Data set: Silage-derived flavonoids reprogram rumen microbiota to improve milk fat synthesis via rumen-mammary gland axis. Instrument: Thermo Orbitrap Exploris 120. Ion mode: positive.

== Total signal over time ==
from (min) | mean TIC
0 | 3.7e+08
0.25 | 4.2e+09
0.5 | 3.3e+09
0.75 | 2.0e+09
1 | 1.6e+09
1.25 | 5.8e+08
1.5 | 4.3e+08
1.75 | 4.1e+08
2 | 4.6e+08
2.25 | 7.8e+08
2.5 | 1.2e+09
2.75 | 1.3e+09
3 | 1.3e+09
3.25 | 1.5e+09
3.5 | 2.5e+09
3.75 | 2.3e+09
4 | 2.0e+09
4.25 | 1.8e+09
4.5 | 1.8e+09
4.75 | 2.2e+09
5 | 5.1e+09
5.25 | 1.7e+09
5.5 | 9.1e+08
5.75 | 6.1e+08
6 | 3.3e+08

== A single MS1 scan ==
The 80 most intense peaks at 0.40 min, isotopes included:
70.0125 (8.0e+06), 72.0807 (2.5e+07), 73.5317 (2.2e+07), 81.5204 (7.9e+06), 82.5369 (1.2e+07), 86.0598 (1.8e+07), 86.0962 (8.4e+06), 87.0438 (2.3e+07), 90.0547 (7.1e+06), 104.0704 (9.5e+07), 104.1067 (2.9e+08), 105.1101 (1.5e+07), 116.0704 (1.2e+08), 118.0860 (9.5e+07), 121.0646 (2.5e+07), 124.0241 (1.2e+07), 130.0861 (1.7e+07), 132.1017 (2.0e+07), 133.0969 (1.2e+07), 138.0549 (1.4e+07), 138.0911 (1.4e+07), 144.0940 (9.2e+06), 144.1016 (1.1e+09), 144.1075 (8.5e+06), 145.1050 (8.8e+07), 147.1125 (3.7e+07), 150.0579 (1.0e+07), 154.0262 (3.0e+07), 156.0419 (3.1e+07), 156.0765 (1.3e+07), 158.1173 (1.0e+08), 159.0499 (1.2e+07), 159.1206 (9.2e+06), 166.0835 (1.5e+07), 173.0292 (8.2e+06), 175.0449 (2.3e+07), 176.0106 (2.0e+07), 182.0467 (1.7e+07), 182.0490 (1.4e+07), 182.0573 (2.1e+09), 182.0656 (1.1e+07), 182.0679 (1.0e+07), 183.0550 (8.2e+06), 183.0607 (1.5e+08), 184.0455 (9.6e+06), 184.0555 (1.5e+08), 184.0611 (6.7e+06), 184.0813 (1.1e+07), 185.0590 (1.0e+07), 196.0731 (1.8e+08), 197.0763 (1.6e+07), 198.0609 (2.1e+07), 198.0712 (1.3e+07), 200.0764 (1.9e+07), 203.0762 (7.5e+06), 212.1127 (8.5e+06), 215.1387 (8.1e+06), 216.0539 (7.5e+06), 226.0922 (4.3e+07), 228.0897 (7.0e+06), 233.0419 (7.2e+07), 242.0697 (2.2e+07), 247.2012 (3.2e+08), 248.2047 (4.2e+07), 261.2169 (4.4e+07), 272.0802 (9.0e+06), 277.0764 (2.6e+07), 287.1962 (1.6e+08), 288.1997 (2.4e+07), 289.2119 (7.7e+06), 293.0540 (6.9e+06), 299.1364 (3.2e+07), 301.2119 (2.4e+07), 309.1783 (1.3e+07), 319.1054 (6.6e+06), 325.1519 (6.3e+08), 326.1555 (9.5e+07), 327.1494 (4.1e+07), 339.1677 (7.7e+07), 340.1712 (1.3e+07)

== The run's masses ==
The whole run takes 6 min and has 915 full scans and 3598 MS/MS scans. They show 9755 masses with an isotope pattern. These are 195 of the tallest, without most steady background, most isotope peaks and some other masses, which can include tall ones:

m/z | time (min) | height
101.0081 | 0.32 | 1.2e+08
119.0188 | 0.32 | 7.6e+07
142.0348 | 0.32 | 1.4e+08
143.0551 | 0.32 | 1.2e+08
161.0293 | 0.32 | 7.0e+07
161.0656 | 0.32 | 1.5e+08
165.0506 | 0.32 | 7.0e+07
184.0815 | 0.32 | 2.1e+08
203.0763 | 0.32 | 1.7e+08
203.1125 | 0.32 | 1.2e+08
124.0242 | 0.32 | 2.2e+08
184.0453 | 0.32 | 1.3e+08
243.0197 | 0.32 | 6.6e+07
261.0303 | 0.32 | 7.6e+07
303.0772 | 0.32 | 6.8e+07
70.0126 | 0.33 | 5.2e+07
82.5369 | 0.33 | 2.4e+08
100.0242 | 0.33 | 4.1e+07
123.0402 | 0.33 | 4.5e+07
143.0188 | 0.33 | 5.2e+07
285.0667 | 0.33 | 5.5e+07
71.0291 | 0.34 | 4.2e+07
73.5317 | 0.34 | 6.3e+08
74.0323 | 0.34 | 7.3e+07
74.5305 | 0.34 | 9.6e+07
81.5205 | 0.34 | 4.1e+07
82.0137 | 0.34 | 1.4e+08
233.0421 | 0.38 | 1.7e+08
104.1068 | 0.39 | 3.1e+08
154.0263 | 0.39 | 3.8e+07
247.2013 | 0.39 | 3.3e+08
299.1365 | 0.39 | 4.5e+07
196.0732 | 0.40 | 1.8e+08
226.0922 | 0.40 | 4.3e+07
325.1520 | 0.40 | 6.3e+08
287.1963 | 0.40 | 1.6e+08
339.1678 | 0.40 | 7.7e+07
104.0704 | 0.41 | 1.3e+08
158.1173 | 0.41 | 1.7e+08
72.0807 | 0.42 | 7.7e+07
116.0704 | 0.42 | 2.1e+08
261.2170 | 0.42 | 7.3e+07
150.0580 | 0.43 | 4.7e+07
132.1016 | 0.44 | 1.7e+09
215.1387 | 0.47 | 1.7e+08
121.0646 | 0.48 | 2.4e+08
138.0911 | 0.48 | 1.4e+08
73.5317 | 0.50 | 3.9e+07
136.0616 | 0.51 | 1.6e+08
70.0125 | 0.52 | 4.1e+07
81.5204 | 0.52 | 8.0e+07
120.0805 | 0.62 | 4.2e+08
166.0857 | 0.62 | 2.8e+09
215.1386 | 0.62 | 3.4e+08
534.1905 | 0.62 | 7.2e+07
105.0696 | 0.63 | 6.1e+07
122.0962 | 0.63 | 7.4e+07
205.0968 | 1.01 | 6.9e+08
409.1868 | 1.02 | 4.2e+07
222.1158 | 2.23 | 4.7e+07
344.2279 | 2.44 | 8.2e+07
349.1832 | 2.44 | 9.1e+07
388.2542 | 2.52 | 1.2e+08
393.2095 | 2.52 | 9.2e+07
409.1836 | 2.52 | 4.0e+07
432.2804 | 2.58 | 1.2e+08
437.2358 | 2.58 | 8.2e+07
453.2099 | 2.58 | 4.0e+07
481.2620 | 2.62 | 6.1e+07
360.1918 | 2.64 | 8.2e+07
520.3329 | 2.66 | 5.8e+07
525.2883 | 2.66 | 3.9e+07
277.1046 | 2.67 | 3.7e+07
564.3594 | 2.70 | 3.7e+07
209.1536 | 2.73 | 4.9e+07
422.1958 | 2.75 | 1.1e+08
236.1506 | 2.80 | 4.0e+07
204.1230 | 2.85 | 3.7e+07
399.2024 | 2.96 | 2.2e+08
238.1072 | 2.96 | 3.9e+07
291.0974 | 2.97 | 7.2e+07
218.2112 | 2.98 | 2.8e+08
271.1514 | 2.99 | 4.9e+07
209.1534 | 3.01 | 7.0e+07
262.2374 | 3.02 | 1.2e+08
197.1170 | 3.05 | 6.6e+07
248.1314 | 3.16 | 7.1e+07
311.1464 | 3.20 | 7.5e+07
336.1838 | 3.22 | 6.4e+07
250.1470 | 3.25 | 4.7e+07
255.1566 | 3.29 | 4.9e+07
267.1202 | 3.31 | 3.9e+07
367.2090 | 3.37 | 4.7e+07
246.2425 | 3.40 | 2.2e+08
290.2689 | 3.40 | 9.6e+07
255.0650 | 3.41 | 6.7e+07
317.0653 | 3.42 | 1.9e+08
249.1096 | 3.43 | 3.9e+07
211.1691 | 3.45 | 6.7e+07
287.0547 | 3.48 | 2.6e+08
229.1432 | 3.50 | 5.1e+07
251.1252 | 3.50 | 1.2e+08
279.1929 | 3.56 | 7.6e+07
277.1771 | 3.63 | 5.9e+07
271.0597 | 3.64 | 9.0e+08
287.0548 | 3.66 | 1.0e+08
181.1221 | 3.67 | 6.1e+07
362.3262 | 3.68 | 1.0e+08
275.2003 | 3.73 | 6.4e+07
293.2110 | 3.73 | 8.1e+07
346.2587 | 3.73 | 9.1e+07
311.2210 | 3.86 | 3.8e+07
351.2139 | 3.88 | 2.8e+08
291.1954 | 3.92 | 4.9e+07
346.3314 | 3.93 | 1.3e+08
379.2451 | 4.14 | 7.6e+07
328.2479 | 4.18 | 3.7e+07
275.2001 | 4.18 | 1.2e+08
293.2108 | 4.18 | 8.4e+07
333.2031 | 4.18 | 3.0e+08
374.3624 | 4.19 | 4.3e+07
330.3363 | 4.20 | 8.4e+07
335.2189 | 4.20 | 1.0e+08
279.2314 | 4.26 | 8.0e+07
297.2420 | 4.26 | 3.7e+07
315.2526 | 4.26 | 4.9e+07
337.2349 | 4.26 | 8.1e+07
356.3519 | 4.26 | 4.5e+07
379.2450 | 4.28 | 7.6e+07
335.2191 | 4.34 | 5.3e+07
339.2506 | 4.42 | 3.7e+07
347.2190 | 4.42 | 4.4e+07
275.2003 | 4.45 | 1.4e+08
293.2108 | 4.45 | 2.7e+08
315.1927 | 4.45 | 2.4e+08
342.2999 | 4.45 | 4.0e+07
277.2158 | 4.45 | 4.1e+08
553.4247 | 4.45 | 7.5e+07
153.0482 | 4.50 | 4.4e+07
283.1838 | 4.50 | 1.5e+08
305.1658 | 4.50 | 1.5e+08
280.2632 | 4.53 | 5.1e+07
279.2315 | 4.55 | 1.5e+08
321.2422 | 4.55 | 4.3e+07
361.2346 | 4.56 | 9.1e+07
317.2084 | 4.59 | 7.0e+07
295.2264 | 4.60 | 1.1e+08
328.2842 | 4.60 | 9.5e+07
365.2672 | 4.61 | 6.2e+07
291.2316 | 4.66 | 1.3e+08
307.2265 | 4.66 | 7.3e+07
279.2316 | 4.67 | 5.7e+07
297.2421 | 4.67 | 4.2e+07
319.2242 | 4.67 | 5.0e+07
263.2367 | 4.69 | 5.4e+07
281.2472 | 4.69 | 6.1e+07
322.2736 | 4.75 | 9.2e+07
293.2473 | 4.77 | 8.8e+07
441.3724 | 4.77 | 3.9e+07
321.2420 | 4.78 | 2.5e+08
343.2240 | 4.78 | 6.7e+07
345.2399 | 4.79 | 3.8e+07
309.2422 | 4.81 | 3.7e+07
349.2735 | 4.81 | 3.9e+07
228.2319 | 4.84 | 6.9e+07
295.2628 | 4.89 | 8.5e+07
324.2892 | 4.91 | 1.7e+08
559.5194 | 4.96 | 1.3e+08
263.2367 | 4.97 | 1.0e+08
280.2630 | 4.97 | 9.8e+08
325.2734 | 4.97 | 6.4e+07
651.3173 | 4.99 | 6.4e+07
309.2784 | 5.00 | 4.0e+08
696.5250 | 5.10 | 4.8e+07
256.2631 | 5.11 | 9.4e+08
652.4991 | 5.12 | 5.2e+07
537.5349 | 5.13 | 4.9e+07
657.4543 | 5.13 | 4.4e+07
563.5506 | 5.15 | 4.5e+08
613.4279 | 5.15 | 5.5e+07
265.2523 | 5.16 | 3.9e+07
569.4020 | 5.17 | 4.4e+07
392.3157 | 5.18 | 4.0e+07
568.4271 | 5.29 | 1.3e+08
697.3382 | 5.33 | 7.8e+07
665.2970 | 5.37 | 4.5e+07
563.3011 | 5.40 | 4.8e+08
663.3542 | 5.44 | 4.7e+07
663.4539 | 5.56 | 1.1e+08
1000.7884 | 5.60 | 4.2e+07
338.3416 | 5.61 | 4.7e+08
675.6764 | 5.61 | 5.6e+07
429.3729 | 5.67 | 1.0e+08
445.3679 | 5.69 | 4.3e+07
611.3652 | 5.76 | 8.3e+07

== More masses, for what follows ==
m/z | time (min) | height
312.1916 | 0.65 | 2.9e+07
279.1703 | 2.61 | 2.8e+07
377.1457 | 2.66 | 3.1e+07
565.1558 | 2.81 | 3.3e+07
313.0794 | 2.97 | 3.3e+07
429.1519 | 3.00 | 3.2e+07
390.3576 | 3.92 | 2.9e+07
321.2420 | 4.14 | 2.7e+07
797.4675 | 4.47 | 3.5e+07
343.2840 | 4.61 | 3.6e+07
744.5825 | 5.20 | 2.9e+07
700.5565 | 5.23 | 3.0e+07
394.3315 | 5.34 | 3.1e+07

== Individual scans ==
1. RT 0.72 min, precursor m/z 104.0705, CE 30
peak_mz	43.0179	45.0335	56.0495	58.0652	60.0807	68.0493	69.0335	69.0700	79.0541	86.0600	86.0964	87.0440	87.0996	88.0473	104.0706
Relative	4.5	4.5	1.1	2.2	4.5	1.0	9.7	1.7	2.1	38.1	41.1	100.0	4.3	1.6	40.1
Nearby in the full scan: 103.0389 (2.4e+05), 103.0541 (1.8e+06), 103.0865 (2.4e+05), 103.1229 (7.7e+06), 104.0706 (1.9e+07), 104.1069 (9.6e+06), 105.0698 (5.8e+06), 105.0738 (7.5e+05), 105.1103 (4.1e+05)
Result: [M+H]+ of C4H9NO2, probably gamma-Aminobutyric acid, NCCCC(=O)O. (p = 0.83).
Fragment ions:
- 43.0179 = C2H3O+ (C2H7NO lost)
- 45.0335 = C2H5O+ (C2H5NO lost)
- 60.0807 = C3H10N+ (CO2 lost)
- 69.0335 = C4H5O+ (H2O + NH3 lost)
- 86.0600 = C4H8NO+ (H2O lost)
- 87.0440 = C4H7O2+ (NH3 lost)
- 104.0706 = precursor
Chance of each structure for C4H9NO2 [M+H]+:
- gamma-Aminobutyric acid, NCCCC(=O)O, p=0.83
- none of these, p=0.17

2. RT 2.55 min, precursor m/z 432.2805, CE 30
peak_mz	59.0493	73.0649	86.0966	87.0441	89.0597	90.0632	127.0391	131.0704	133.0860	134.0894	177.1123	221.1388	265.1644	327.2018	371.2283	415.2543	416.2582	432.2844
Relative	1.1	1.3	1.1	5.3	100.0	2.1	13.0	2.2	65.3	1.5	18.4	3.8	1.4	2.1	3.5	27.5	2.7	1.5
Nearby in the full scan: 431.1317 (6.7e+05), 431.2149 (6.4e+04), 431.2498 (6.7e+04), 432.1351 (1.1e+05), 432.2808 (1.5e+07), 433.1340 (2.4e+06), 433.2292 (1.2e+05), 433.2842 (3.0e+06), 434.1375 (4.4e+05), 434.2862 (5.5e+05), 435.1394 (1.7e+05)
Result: [M+NH4]+ of C18H38O10, probably Nonaethylene glycol, OCCOCCOCCOCCOCCOCCOCCOCCOCCO. (p = 0.88). Likely class: Organooxygen compounds.
Fragment ions:
- 87.0441 = C4H7O2+
- 89.0597 = C4H9O2+
- 127.0391 = C6H7O3+
- 133.0860 = C6H13O3+
- 177.1123 = C8H17O4+
- 415.2543 = C18H39O10+ (NH3 lost)
- 432.2844 = precursor
Chance of each structure for C18H38O10 [M+NH4]+:
- Nonaethylene glycol, OCCOCCOCCOCCOCCOCCOCCOCCOCCO, p=0.88
- none of these, p=0.12

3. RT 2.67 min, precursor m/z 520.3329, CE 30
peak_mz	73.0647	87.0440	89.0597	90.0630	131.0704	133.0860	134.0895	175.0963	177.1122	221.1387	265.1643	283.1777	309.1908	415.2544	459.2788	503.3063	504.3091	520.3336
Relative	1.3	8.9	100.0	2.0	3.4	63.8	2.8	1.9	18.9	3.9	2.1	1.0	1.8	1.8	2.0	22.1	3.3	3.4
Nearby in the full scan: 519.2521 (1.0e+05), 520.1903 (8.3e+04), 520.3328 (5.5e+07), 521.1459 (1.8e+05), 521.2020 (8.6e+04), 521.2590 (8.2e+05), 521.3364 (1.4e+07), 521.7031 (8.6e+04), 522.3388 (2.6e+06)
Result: [M+NH4]+ of undecaethylene glycol (C22H46O12); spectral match. OCCOCCOCCOCCOCCOCCOCCOCCOCCOCCOCCO.
Fragment ions:
- 73.0647 = C4H9O+
- 87.0440 = C4H7O2+
- 89.0597 = C4H9O2+
- 131.0704 = C6H11O3+
- 133.0860 = C6H13O3+
- 175.0963 = C8H15O4+
- 177.1122 = C8H17O4+
- 221.1387 = C10H21O5+
- 503.3063 = C22H47O12+ (NH3 lost)
- 520.3336 = precursor

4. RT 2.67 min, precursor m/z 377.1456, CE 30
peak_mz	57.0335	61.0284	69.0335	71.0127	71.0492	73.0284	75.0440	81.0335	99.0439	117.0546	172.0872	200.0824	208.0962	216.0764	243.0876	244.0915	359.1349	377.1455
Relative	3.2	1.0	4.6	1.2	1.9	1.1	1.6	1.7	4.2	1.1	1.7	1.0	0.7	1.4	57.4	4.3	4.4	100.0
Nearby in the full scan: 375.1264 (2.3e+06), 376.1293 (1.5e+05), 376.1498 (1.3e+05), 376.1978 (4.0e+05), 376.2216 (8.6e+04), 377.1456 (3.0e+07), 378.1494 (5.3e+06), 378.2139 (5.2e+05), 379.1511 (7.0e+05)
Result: Putatively Riboflavin (C17H20N4O6, [M+H]+): Cc1cc2nc3c(=O)[nH]c(=O)nc-3n(CC(O)C(O)C(O)CO)c2cc1C.
Fragment ions:
- 57.0335 = C3H5O+
- 61.0284 = C2H5O2+
- 69.0335 = C4H5O+
- 71.0127 = C3H3O2+
- 71.0492 = C4H7O+
- 73.0284 = C3H5O2+
- 75.0440 = C3H7O2+
- 81.0335 = C5H5O+
- 99.0439 = C5H7O2+
- 117.0546 = C5H9O3+
- 172.0872 = C10H10N3+
- 200.0824 = C11H10N3O+
- 216.0764 = C11H10N3O2+
- 243.0876 = C12H11N4O2+
- 359.1349 = C17H19N4O5+ (H2O lost)
- 377.1455 = precursor

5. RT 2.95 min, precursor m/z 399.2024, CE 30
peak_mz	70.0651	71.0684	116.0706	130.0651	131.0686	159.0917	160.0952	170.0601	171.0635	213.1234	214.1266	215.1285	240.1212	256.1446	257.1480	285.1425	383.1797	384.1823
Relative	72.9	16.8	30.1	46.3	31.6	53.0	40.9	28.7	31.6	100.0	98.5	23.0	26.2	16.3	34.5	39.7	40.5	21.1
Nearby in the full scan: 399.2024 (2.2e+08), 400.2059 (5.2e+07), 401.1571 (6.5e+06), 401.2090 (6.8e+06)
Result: [M+H]+ of C21H26N4O4; probably NC(Cc1c[nH]c2ccccc12)C(=O)N1CCCC1C(=O)N1CCCC1C(=O)O or a near isomer. (p = 0.76). Likely class: Polypeptides.
Fragment ions:
- 70.0651 = C4H8N+
- 116.0706 = C5H10NO2+
- 130.0651 = C9H8N+
- 159.0917 = C10H11N2+
- 170.0601 = C11H8NO+
- 171.0635 = C6H9N3O3+•
- 213.1234 = C10H17N2O3+
- 240.1212 = C10H16N4O3+•
- 256.1446 = C15H18N3O+

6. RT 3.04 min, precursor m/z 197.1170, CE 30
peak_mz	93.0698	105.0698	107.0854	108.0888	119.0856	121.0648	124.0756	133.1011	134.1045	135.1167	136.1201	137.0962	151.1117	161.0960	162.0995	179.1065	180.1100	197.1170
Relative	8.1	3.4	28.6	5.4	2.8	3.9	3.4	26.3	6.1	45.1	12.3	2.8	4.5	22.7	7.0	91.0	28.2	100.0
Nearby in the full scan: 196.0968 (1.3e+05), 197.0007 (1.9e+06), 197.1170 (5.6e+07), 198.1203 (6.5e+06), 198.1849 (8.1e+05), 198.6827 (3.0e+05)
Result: [M+H]+ of Loliolide (C11H16O3); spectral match. CC1(C)CC(O)CC2(C)OC(=O)C=C12. Belongs to Organoheterocyclic compounds / Benzofurans.
Fragment ions:
- 93.0698 = C7H9+
- 105.0698 = C8H9+ (C3H8O3 lost)
- 107.0854 = C8H11+ (C3H6O3 lost)
- 119.0856 = C9H11+ (C2H6O3 lost)
- 121.0648 = C8H9O+ (C3H8O2 lost)
- 133.1011 = C10H13+ (CH2O2 + H2O lost)
- 135.1167 = C10H15+ (CH2O3 lost)
- 137.0962 = C9H13O+ (C2H4O2 lost)
- 151.1117 = C10H15O+ (CH2O2 lost)
- 161.0960 = C11H13O+ (2 H2O lost)
- 179.1065 = C11H15O2+ (H2O lost)
- 197.1170 = precursor

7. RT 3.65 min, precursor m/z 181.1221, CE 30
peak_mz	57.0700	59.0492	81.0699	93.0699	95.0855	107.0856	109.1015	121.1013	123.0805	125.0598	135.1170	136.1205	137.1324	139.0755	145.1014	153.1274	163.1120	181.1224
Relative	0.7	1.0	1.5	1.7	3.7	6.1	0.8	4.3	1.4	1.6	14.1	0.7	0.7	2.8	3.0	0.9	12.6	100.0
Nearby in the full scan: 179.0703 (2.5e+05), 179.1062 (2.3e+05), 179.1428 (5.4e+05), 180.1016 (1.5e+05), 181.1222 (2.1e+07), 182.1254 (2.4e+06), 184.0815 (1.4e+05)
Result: Dihydroactinidiolide, C11H16O2, [M+H]+, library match (level 2). SMILES CC1(C)CCCC2(C)OC(=O)C=C12. (Organoheterocyclic compounds > Benzofurans).
Fragment ions:
- 59.0492 = C3H7O+
- 81.0699 = C6H9+
- 93.0699 = C7H9+ (C4H8O2 lost)
- 95.0855 = C7H11+ (C4H6O2 lost)
- 107.0856 = C8H11+ (C3H6O2 lost)
- 109.1015 = C8H13+ (C3H4O2 lost)
- 121.1013 = C9H13+ (C2H4O2 lost)
- 123.0805 = C8H11O+ (C3H6O lost)
- 125.0598 = C7H9O2+ (C4H8 lost)
- 135.1170 = C10H15+ (CH2O2 lost)
- 137.1324 = C10H17+ (CO2 lost)
- 139.0755 = C8H11O2+ (C3H6 lost)
- 145.1014 = C11H13+ (2 H2O lost)
- 153.1274 = C10H17O+ (CO lost)
- 163.1120 = C11H15O+ (H2O lost)
- 181.1224 = precursor

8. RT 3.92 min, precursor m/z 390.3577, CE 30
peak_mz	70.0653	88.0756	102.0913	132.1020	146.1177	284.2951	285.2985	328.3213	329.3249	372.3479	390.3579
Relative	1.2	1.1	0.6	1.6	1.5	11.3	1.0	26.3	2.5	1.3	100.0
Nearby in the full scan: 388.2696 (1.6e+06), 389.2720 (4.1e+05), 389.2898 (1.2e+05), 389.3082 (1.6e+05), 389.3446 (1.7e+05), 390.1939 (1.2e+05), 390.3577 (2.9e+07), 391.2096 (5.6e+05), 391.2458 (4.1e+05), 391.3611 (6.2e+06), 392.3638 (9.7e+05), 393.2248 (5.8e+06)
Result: Tentatively CCCCCCCCCCCCCCN(CCOCCO)CCOCCO or a related isomer (C22H47NO4, [M+H]+). (p = 0.52).
Fragment ions:
- 70.0653 = C4H8N+
- 88.0756 = C4H10NO+
- 132.1020 = C6H14NO2+
- 146.1177 = C7H16NO2+
- 284.2951 = C18H38NO+
- 328.3213 = C20H42NO2+ (C2H6O2 lost)
- 372.3479 = C22H46NO3+ (H2O lost)
- 390.3579 = precursor

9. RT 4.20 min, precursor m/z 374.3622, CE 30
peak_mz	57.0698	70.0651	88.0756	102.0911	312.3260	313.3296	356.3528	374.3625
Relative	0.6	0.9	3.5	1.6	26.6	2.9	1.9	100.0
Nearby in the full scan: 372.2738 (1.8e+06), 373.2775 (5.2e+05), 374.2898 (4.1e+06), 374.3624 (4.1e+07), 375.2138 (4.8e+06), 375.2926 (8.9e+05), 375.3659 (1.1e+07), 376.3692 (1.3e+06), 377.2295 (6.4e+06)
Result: Tentatively 2-[hexadecyl-[2-(2-hydroxyethoxy)ethyl]amino]ethanol, CCCCCCCCCCCCCCCCN(CCO)CCOCCO or a related isomer (C22H47NO3, [M+H]+). (p = 0.61).
Fragment ions:
- 88.0756 = C4H10NO+
- 102.0911 = C5H12NO+
- 312.3260 = C20H42NO+ (C2H6O2 lost)
- 356.3528 = C22H46NO2+ (H2O lost)
- 374.3625 = precursor

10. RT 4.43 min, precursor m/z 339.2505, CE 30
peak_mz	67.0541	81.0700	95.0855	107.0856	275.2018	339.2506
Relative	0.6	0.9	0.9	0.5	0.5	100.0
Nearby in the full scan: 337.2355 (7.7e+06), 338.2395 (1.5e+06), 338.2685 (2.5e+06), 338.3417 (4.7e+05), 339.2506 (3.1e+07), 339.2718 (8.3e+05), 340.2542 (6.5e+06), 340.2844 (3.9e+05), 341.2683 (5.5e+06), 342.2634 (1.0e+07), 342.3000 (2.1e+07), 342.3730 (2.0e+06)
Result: Tentatively 9,10-Dihydroxystearic acid, CCCCCCCCC(O)C(O)CCCCCCCC(=O)O or a related isomer (C18H36O4, [M+Na]+). (p = 0.55).
Fragment ions:
- 67.0541 = C5H7+
- 81.0700 = C6H9+
- 95.0855 = C7H11+
- 107.0856 = C8H11+
- 339.2506 = precursor
Chance of each structure for C18H36O4 [M+Na]+:
- 9,10-Dihydroxystearic acid, CCCCCCCCC(O)C(O)CCCCCCCC(=O)O, p=0.25
- 9,18-dihydroxyoctadecanoic acid, O=C(O)CCCCCCCC(O)CCCCCCCCCO, p=0.06
- 10,18-dihydroxyoctadecanoic acid, O=C(O)CCCCCCCCC(O)CCCCCCCCO, p=0.04
- 12,18-dihydroxyoctadecanoate, O=C(O)CCCCCCCCCCC(O)CCCCCCO, p=0.03
- none of these, p=0.62

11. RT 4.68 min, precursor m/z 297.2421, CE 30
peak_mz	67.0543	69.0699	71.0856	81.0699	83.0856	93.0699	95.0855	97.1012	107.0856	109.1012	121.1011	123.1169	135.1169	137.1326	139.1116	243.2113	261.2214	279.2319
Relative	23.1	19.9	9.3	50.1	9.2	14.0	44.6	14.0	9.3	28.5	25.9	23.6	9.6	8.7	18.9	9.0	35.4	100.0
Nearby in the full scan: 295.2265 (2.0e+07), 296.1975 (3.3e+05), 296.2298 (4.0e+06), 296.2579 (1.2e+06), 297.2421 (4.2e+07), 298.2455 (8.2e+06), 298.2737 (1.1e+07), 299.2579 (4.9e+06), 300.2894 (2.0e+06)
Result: A weak lead: FA 18:1;O2, C18H34O4, [M+H-H2O]+. (p = 0.54).
Fragment ions:
- 67.0543 = C5H7+
- 69.0699 = C5H9+
- 71.0856 = C5H11+
- 81.0699 = C6H9+
- 83.0856 = C6H11+
- 93.0699 = C7H9+
- 95.0855 = C7H11+
- 97.1012 = C7H13+
- 107.0856 = C8H11+
- 109.1012 = C8H13+
- 121.1011 = C9H13+
- 123.1169 = C9H15+
- 135.1169 = C10H15+
- 137.1326 = C10H17+
- 139.1116 = C9H15O+
- 243.2113 = C18H27+ (3 H2O lost)
- 261.2214 = C18H29O+ (2 H2O lost)
- 279.2319 = C18H31O2+ (H2O lost)

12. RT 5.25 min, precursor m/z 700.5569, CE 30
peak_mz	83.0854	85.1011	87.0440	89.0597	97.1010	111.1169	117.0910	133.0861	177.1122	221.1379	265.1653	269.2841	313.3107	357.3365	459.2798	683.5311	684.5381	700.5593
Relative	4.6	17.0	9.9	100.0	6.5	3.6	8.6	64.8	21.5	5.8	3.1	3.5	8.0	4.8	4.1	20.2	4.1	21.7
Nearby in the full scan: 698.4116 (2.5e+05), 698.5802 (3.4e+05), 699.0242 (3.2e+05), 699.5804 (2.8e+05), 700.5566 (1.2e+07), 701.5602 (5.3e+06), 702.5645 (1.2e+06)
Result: Tentatively CCCCCCCCCCCCCCCCOCCOCCOCCOCCOCCOCCOCCOCCOCCOCCO or a related isomer (C36H74O11, [M+NH4]+). (p = 0.51). Likely class: Organooxygen compounds.
Fragment ions:
- 83.0854 = C6H11+
- 85.1011 = C6H13+
- 87.0440 = C4H7O2+
- 89.0597 = C4H9O2+
- 97.1010 = C7H13+
- 117.0910 = C6H13O2+
- 133.0861 = C6H13O3+
- 177.1122 = C8H17O4+
- 221.1379 = C10H21O5+
- 313.3107 = C20H41O2+
- 357.3365 = C22H45O3+
- 459.2798 = C20H43O11+
- 683.5311 = C36H75O11+ (NH3 lost)
- 700.5593 = precursor

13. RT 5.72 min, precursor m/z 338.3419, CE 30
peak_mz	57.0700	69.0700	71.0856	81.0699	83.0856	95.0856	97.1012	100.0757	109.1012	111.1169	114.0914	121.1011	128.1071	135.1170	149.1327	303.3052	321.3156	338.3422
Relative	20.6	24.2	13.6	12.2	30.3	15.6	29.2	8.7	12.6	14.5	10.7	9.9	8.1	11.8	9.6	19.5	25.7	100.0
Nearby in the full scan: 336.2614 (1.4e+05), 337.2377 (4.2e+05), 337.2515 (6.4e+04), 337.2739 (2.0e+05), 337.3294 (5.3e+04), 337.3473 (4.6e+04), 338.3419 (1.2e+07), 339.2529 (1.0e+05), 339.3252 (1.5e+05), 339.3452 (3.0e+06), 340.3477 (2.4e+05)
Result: [M+H]+ of FA 22:1 amide, C22H43NO; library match, given at the level the spectrum supports. Belongs to fatty acid amide.
Fragment ions:
- 57.0700 = C4H9+
- 69.0700 = C5H9+
- 71.0856 = C5H11+
- 81.0699 = C6H9+
- 83.0856 = C6H11+
- 95.0856 = C7H11+
- 97.1012 = C7H13+
- 100.0757 = C5H10NO+
- 109.1012 = C8H13+
- 111.1169 = C8H15+
- 114.0914 = C6H12NO+
- 121.1011 = C9H13+
- 128.1071 = C7H14NO+
- 135.1170 = C10H15+
- 149.1327 = C11H17+
- 303.3052 = C22H39+ (H2O + NH3 lost)
- 321.3156 = C22H41O+ (NH3 lost)
- 338.3422 = precursor

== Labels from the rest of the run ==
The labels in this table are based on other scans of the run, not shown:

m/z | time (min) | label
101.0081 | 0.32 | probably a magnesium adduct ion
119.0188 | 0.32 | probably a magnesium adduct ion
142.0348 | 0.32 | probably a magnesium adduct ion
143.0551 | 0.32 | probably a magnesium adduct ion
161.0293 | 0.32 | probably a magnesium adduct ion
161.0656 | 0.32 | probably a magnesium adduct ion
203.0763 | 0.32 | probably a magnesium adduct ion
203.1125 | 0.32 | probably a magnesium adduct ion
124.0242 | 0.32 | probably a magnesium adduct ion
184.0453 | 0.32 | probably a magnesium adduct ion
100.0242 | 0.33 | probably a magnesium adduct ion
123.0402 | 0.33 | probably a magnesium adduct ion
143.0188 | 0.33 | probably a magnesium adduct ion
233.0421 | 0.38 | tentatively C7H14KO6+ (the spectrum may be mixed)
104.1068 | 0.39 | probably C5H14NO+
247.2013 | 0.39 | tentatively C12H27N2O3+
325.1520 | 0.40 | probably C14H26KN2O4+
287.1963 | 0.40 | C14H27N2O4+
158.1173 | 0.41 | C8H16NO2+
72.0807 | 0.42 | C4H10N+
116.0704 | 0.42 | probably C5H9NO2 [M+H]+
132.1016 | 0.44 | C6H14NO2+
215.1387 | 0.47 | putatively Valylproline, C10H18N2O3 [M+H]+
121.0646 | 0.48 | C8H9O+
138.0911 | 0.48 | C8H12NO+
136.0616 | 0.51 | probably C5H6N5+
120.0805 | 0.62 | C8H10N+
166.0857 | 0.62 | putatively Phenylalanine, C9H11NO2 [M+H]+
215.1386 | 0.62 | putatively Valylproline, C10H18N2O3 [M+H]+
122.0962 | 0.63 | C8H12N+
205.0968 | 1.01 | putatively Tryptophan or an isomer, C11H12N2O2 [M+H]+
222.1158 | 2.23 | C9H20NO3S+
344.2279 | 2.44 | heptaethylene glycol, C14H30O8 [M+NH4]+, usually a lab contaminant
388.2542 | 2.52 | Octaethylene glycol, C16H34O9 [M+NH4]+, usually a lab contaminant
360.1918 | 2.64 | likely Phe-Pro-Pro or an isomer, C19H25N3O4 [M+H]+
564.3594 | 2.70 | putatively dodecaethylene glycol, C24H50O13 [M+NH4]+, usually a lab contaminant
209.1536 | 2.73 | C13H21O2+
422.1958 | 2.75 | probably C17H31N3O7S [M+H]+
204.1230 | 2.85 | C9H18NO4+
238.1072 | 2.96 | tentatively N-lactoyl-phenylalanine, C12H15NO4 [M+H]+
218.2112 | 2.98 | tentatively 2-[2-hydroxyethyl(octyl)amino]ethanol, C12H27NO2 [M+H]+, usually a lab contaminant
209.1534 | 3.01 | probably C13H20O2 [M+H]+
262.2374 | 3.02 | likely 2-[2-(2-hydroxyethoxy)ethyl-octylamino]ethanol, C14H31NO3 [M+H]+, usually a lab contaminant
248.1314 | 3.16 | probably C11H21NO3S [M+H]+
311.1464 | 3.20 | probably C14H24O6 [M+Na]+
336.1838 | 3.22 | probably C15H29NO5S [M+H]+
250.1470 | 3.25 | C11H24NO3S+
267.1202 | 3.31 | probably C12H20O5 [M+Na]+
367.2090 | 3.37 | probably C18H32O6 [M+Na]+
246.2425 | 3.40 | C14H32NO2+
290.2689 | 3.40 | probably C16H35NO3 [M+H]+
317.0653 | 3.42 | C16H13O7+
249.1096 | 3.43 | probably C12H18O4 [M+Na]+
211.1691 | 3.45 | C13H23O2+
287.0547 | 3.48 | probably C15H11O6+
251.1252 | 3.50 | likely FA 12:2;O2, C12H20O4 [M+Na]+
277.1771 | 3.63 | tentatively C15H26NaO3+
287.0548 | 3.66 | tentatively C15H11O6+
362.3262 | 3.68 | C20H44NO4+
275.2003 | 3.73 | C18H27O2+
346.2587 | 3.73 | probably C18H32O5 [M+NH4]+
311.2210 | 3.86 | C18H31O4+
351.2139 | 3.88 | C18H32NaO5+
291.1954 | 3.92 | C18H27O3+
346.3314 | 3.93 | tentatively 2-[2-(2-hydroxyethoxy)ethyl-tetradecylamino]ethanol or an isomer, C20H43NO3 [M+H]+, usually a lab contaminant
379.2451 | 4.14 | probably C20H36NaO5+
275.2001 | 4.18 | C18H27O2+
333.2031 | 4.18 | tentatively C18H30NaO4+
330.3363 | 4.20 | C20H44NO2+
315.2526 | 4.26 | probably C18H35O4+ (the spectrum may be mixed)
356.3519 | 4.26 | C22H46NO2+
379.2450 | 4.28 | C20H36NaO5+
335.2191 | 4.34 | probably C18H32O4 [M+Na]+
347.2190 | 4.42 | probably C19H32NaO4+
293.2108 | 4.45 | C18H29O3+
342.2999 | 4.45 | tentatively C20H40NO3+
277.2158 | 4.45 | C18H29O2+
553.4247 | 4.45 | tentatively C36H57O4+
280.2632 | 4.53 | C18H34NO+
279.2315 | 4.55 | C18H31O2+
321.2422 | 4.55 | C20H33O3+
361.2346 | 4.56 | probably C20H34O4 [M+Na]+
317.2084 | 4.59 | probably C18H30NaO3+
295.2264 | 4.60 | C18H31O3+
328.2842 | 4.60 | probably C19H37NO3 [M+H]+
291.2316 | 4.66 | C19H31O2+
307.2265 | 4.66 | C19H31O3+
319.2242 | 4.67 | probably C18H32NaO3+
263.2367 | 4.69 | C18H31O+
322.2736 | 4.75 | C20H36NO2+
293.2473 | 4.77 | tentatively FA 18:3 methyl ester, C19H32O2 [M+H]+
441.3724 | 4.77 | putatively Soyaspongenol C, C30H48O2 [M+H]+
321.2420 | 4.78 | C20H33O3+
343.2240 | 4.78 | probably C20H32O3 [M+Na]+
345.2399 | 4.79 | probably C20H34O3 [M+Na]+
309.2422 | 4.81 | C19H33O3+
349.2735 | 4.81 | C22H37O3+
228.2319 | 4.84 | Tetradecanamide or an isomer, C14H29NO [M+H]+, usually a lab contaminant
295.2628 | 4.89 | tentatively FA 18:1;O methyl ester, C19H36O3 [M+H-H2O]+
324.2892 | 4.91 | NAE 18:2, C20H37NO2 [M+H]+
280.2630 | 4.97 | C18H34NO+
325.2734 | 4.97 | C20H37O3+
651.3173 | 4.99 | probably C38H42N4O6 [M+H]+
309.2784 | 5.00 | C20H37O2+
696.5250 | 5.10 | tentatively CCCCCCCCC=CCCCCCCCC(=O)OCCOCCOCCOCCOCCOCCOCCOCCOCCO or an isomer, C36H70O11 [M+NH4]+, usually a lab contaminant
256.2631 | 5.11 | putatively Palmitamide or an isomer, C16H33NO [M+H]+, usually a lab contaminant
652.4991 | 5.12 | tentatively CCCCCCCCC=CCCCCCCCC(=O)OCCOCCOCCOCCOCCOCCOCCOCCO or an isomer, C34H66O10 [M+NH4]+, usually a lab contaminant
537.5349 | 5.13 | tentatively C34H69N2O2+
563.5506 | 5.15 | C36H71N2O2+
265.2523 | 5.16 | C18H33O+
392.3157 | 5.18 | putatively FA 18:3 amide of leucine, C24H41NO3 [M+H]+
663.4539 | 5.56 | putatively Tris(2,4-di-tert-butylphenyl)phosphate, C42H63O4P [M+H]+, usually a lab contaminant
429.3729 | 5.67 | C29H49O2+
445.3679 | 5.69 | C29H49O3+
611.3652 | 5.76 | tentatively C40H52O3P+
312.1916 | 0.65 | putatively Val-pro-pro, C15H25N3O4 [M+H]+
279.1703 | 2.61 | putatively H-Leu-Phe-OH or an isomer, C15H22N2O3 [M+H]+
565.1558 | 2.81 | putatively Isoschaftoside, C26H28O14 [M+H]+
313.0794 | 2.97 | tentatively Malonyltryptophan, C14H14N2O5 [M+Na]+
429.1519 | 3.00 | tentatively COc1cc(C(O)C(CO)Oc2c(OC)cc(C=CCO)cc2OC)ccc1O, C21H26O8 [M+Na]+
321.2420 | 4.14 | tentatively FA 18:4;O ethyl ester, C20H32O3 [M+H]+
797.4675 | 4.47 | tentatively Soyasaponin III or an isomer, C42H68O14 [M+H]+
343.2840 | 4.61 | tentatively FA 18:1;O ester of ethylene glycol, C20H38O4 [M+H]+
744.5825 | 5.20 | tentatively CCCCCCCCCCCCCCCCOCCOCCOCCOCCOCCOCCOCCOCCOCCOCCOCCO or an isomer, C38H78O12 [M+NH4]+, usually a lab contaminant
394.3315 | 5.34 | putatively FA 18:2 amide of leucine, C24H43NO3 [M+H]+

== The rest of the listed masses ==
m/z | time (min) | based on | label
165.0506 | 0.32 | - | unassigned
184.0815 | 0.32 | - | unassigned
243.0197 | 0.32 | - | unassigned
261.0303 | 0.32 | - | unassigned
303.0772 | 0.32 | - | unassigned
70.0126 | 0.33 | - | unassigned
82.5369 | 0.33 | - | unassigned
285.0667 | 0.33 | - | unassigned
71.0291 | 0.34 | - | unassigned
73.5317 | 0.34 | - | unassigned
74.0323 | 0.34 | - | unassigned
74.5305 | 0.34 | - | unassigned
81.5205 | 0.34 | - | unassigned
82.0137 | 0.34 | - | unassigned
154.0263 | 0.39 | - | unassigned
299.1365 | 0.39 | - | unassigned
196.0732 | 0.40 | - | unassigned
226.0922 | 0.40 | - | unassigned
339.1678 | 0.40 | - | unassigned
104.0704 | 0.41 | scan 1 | likely gamma-Aminobutyric acid, C4H9NO2 [M+H]+
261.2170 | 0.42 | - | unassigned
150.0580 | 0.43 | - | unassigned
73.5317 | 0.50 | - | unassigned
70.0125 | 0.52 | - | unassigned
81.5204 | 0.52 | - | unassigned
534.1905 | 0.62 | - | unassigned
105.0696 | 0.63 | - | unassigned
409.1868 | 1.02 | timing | probably [2M+H]+ of the molecule that gives 205.0968 (putatively Tryptophan or an isomer)
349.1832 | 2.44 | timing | probably [M+Na]+ of the molecule that gives 344.2279 (heptaethylene glycol), usually a lab contaminant
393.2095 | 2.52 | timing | probably [M+Na]+ of the molecule that gives 388.2542 (Octaethylene glycol), usually a lab contaminant
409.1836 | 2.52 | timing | probably [M+K]+ of the molecule that gives 388.2542 (Octaethylene glycol), usually a lab contaminant
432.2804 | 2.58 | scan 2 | likely Nonaethylene glycol, C18H38O10 [M+NH4]+, usually a lab contaminant
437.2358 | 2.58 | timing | probably [M+Na]+ of the molecule that gives 432.2804 (likely Nonaethylene glycol), usually a lab contaminant
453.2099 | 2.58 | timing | probably [M+K]+ of the molecule that gives 432.2804 (likely Nonaethylene glycol), usually a lab contaminant
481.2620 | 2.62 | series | probably a PEG-type polymer or detergent, in a series with steps of C2H4O
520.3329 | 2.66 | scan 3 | putatively undecaethylene glycol, C22H46O12 [M+NH4]+, usually a lab contaminant
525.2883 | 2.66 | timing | probably [M+Na]+ of the molecule that gives 520.3329 (putatively undecaethylene glycol), usually a lab contaminant
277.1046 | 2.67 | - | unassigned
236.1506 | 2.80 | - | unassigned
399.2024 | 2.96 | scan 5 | likely NC(Cc1c[nH]c2ccccc12)C(=O)N1CCCC1C(=O)N1CCCC1C(=O)O or an isomer, C21H26N4O4 [M+H]+
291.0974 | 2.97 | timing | probably [M+H]+ of the molecule that gives 313.0794 (tentatively Malonyltryptophan)
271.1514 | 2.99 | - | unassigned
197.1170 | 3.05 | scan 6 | putatively Loliolide, C11H16O3 [M+H]+
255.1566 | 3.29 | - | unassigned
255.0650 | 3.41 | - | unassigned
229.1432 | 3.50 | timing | probably [M+H]+ of the molecule that gives 251.1252 (likely FA 12:2;O2)
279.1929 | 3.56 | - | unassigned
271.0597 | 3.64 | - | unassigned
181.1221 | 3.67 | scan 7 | putatively Dihydroactinidiolide, C11H16O2 [M+H]+
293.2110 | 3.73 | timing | probably [M+H-2H2O]+ of the molecule that gives 346.2587 (C18H32O5)
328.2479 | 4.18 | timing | probably [M+NH4]+ of the molecule that gives 333.2031 (tentatively C18H30O4)
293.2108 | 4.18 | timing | probably [M+H-H2O]+ of the molecule that gives 333.2031 (tentatively C18H30O4)
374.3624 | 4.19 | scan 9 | tentatively 2-[hexadecyl-[2-(2-hydroxyethoxy)ethyl]amino]ethanol or an isomer, C22H47NO3 [M+H]+, usually a lab contaminant
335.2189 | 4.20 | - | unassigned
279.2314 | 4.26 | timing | probably [M+H-2H2O]+ of the molecule that gives 315.2526 (C18H34O4)
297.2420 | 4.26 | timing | probably [M+H-H2O]+ of the molecule that gives 315.2526 (C18H34O4)
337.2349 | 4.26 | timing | probably [M+Na]+ of the molecule that gives 315.2526 (C18H34O4)
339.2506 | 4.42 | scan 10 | tentatively 9,10-Dihydroxystearic acid or an isomer, C18H36O4 [M+Na]+
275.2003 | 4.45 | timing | probably [M+H-H2O]+ of the molecule that gives 293.2108 (C18H28O3)
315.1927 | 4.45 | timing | probably [M+Na]+ of the molecule that gives 293.2108 (C18H28O3)
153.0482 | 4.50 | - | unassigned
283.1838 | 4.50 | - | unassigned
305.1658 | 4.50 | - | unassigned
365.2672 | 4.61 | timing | probably [M+Na]+ of the molecule that gives 343.2840 (tentatively FA 18:1;O ester of ethylene glycol)
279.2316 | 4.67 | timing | probably [M+H-2H2O]+ of the molecule that gives 297.2421 (tentatively FA 18:1;O2)
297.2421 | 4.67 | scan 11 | tentatively FA 18:1;O2, C18H34O4 [M+H-H2O]+
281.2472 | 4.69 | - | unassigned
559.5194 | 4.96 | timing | probably [2M+H]+ of the molecule that gives 280.2630 (C18H33NO)
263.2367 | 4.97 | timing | probably [M+H-NH3]+ of the molecule that gives 280.2630 (C18H33NO)
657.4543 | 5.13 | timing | probably [M+Na]+ of the molecule that gives 652.4991 (C34H66O10), usually a lab contaminant
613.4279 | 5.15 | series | probably a PEG-type polymer or detergent, in a series with steps of C2H4O
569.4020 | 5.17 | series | probably a PEG-type polymer or detergent, in a series with steps of C2H4O
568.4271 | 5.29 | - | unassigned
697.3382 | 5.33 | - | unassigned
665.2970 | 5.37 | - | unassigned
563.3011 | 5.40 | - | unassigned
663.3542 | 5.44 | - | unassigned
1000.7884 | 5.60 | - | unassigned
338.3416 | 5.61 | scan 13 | putatively FA 22:1 amide, C22H43NO [M+H]+, usually a lab contaminant
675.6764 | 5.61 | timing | probably [2M+H]+ of the molecule that gives 338.3416 (putatively FA 22:1 amide), usually a lab contaminant
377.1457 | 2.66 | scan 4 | putatively Riboflavin, C17H20N4O6 [M+H]+
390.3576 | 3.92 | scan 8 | tentatively CCCCCCCCCCCCCCN(CCOCCO)CCOCCO or an isomer, C22H47NO4 [M+H]+, usually a lab contaminant
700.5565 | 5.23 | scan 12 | tentatively CCCCCCCCCCCCCCCCOCCOCCOCCOCCOCCOCCOCCOCCOCCOCCO or an isomer, C36H74O11 [M+NH4]+, usually a lab contaminant

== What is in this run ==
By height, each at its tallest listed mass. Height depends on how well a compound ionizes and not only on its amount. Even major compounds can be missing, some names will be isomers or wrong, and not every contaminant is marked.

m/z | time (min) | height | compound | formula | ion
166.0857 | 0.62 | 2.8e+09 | putatively Phenylalanine | C9H11NO2 | [M+H]+
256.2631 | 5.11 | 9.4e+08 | putatively Palmitamide or an isomer, usually a lab contaminant | C16H33NO | [M+H]+
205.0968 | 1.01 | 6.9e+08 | putatively Tryptophan or an isomer | C11H12N2O2 | [M+H]+
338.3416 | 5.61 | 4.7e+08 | putatively FA 22:1 amide, usually a lab contaminant | C22H43NO | [M+H]+
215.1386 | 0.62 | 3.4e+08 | putatively Valylproline | C10H18N2O3 | [M+H]+
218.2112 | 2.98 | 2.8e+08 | tentatively 2-[2-hydroxyethyl(octyl)amino]ethanol, usually a lab contaminant | C12H27NO2 | [M+H]+
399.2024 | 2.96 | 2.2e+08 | likely NC(Cc1c[nH]c2ccccc12)C(=O)N1CCCC1C(=O)N1CCCC1C(=O)O or an isomer | C21H26N4O4 | [M+H]+
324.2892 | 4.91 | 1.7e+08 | NAE 18:2 | C20H37NO2 | [M+H]+
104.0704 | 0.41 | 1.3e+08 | likely gamma-Aminobutyric acid | C4H9NO2 | [M+H]+
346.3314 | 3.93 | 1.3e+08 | tentatively 2-[2-(2-hydroxyethoxy)ethyl-tetradecylamino]ethanol or an isomer, usually a lab contaminant | C20H43NO3 | [M+H]+
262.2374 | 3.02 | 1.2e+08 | likely 2-[2-(2-hydroxyethoxy)ethyl-octylamino]ethanol, usually a lab contaminant | C14H31NO3 | [M+H]+
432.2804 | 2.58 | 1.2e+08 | likely Nonaethylene glycol, usually a lab contaminant | C18H38O10 | [M+NH4]+
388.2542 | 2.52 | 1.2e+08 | Octaethylene glycol, usually a lab contaminant | C16H34O9 | [M+NH4]+
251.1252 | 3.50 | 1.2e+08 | likely FA 12:2;O2 | C12H20O4 | [M+Na]+
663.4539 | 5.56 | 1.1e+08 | putatively Tris(2,4-di-tert-butylphenyl)phosphate, usually a lab contaminant | C42H63O4P | [M+H]+
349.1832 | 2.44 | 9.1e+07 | heptaethylene glycol, usually a lab contaminant | C14H30O8 | probably [M+Na]+
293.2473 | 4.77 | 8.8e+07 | tentatively FA 18:3 methyl ester | C19H32O2 | [M+H]+
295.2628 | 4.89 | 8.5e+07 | tentatively FA 18:1;O methyl ester | C19H36O3 | [M+H-H2O]+
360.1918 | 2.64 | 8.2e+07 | likely Phe-Pro-Pro or an isomer | C19H25N3O4 | [M+H]+
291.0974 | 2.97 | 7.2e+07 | tentatively Malonyltryptophan | C14H14N2O5 | probably [M+H]+
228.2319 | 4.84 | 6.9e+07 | Tetradecanamide or an isomer, usually a lab contaminant | C14H29NO | [M+H]+
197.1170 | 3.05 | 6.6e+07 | putatively Loliolide | C11H16O3 | [M+H]+
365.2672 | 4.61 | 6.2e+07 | tentatively FA 18:1;O ester of ethylene glycol | C20H38O4 | probably [M+Na]+
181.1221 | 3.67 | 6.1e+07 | putatively Dihydroactinidiolide | C11H16O2 | [M+H]+
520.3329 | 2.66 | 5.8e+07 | putatively undecaethylene glycol, usually a lab contaminant | C22H46O12 | [M+NH4]+
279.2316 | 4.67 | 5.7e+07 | tentatively FA 18:1;O2 | C18H34O4 | probably [M+H-2H2O]+
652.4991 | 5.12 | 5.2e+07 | tentatively CCCCCCCCC=CCCCCCCCC(=O)OCCOCCOCCOCCOCCOCCOCCOCCO or an isomer, usually a lab contaminant | C34H66O10 | [M+NH4]+
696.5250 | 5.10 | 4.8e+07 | tentatively CCCCCCCCC=CCCCCCCCC(=O)OCCOCCOCCOCCOCCOCCOCCOCCOCCO or an isomer, usually a lab contaminant | C36H70O11 | [M+NH4]+
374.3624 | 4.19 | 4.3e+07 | tentatively 2-[hexadecyl-[2-(2-hydroxyethoxy)ethyl]amino]ethanol or an isomer, usually a lab contaminant | C22H47NO3 | [M+H]+
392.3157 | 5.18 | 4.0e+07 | putatively FA 18:3 amide of leucine | C24H41NO3 | [M+H]+
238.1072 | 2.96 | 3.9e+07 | tentatively N-lactoyl-phenylalanine | C12H15NO4 | [M+H]+
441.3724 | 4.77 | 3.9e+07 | putatively Soyaspongenol C | C30H48O2 | [M+H]+
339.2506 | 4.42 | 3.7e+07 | tentatively 9,10-Dihydroxystearic acid or an isomer | C18H36O4 | [M+Na]+
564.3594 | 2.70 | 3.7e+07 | putatively dodecaethylene glycol, usually a lab contaminant | C24H50O13 | [M+NH4]+
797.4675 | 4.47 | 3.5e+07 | tentatively Soyasaponin III or an isomer | C42H68O14 | [M+H]+
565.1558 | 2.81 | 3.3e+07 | putatively Isoschaftoside | C26H28O14 | [M+H]+
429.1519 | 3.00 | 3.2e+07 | tentatively COc1cc(C(O)C(CO)Oc2c(OC)cc(C=CCO)cc2OC)ccc1O | C21H26O8 | [M+Na]+
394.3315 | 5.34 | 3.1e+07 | putatively FA 18:2 amide of leucine | C24H43NO3 | [M+H]+
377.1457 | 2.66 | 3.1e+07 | putatively Riboflavin | C17H20N4O6 | [M+H]+
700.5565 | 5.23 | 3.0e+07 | tentatively CCCCCCCCCCCCCCCCOCCOCCOCCOCCOCCOCCOCCOCCOCCOCCO or an isomer, usually a lab contaminant | C36H74O11 | [M+NH4]+
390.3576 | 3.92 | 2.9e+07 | tentatively CCCCCCCCCCCCCCN(CCOCCO)CCOCCO or an isomer, usually a lab contaminant | C22H47NO4 | [M+H]+
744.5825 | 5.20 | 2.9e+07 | tentatively CCCCCCCCCCCCCCCCOCCOCCOCCOCCOCCOCCOCCOCCOCCOCCOCCO or an isomer, usually a lab contaminant | C38H78O12 | [M+NH4]+
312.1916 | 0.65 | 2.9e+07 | putatively Val-pro-pro | C15H25N3O4 | [M+H]+
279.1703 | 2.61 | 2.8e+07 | putatively H-Leu-Phe-OH or an isomer | C15H22N2O3 | [M+H]+
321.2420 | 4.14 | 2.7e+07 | tentatively FA 18:4;O ethyl ester | C20H32O3 | [M+H]+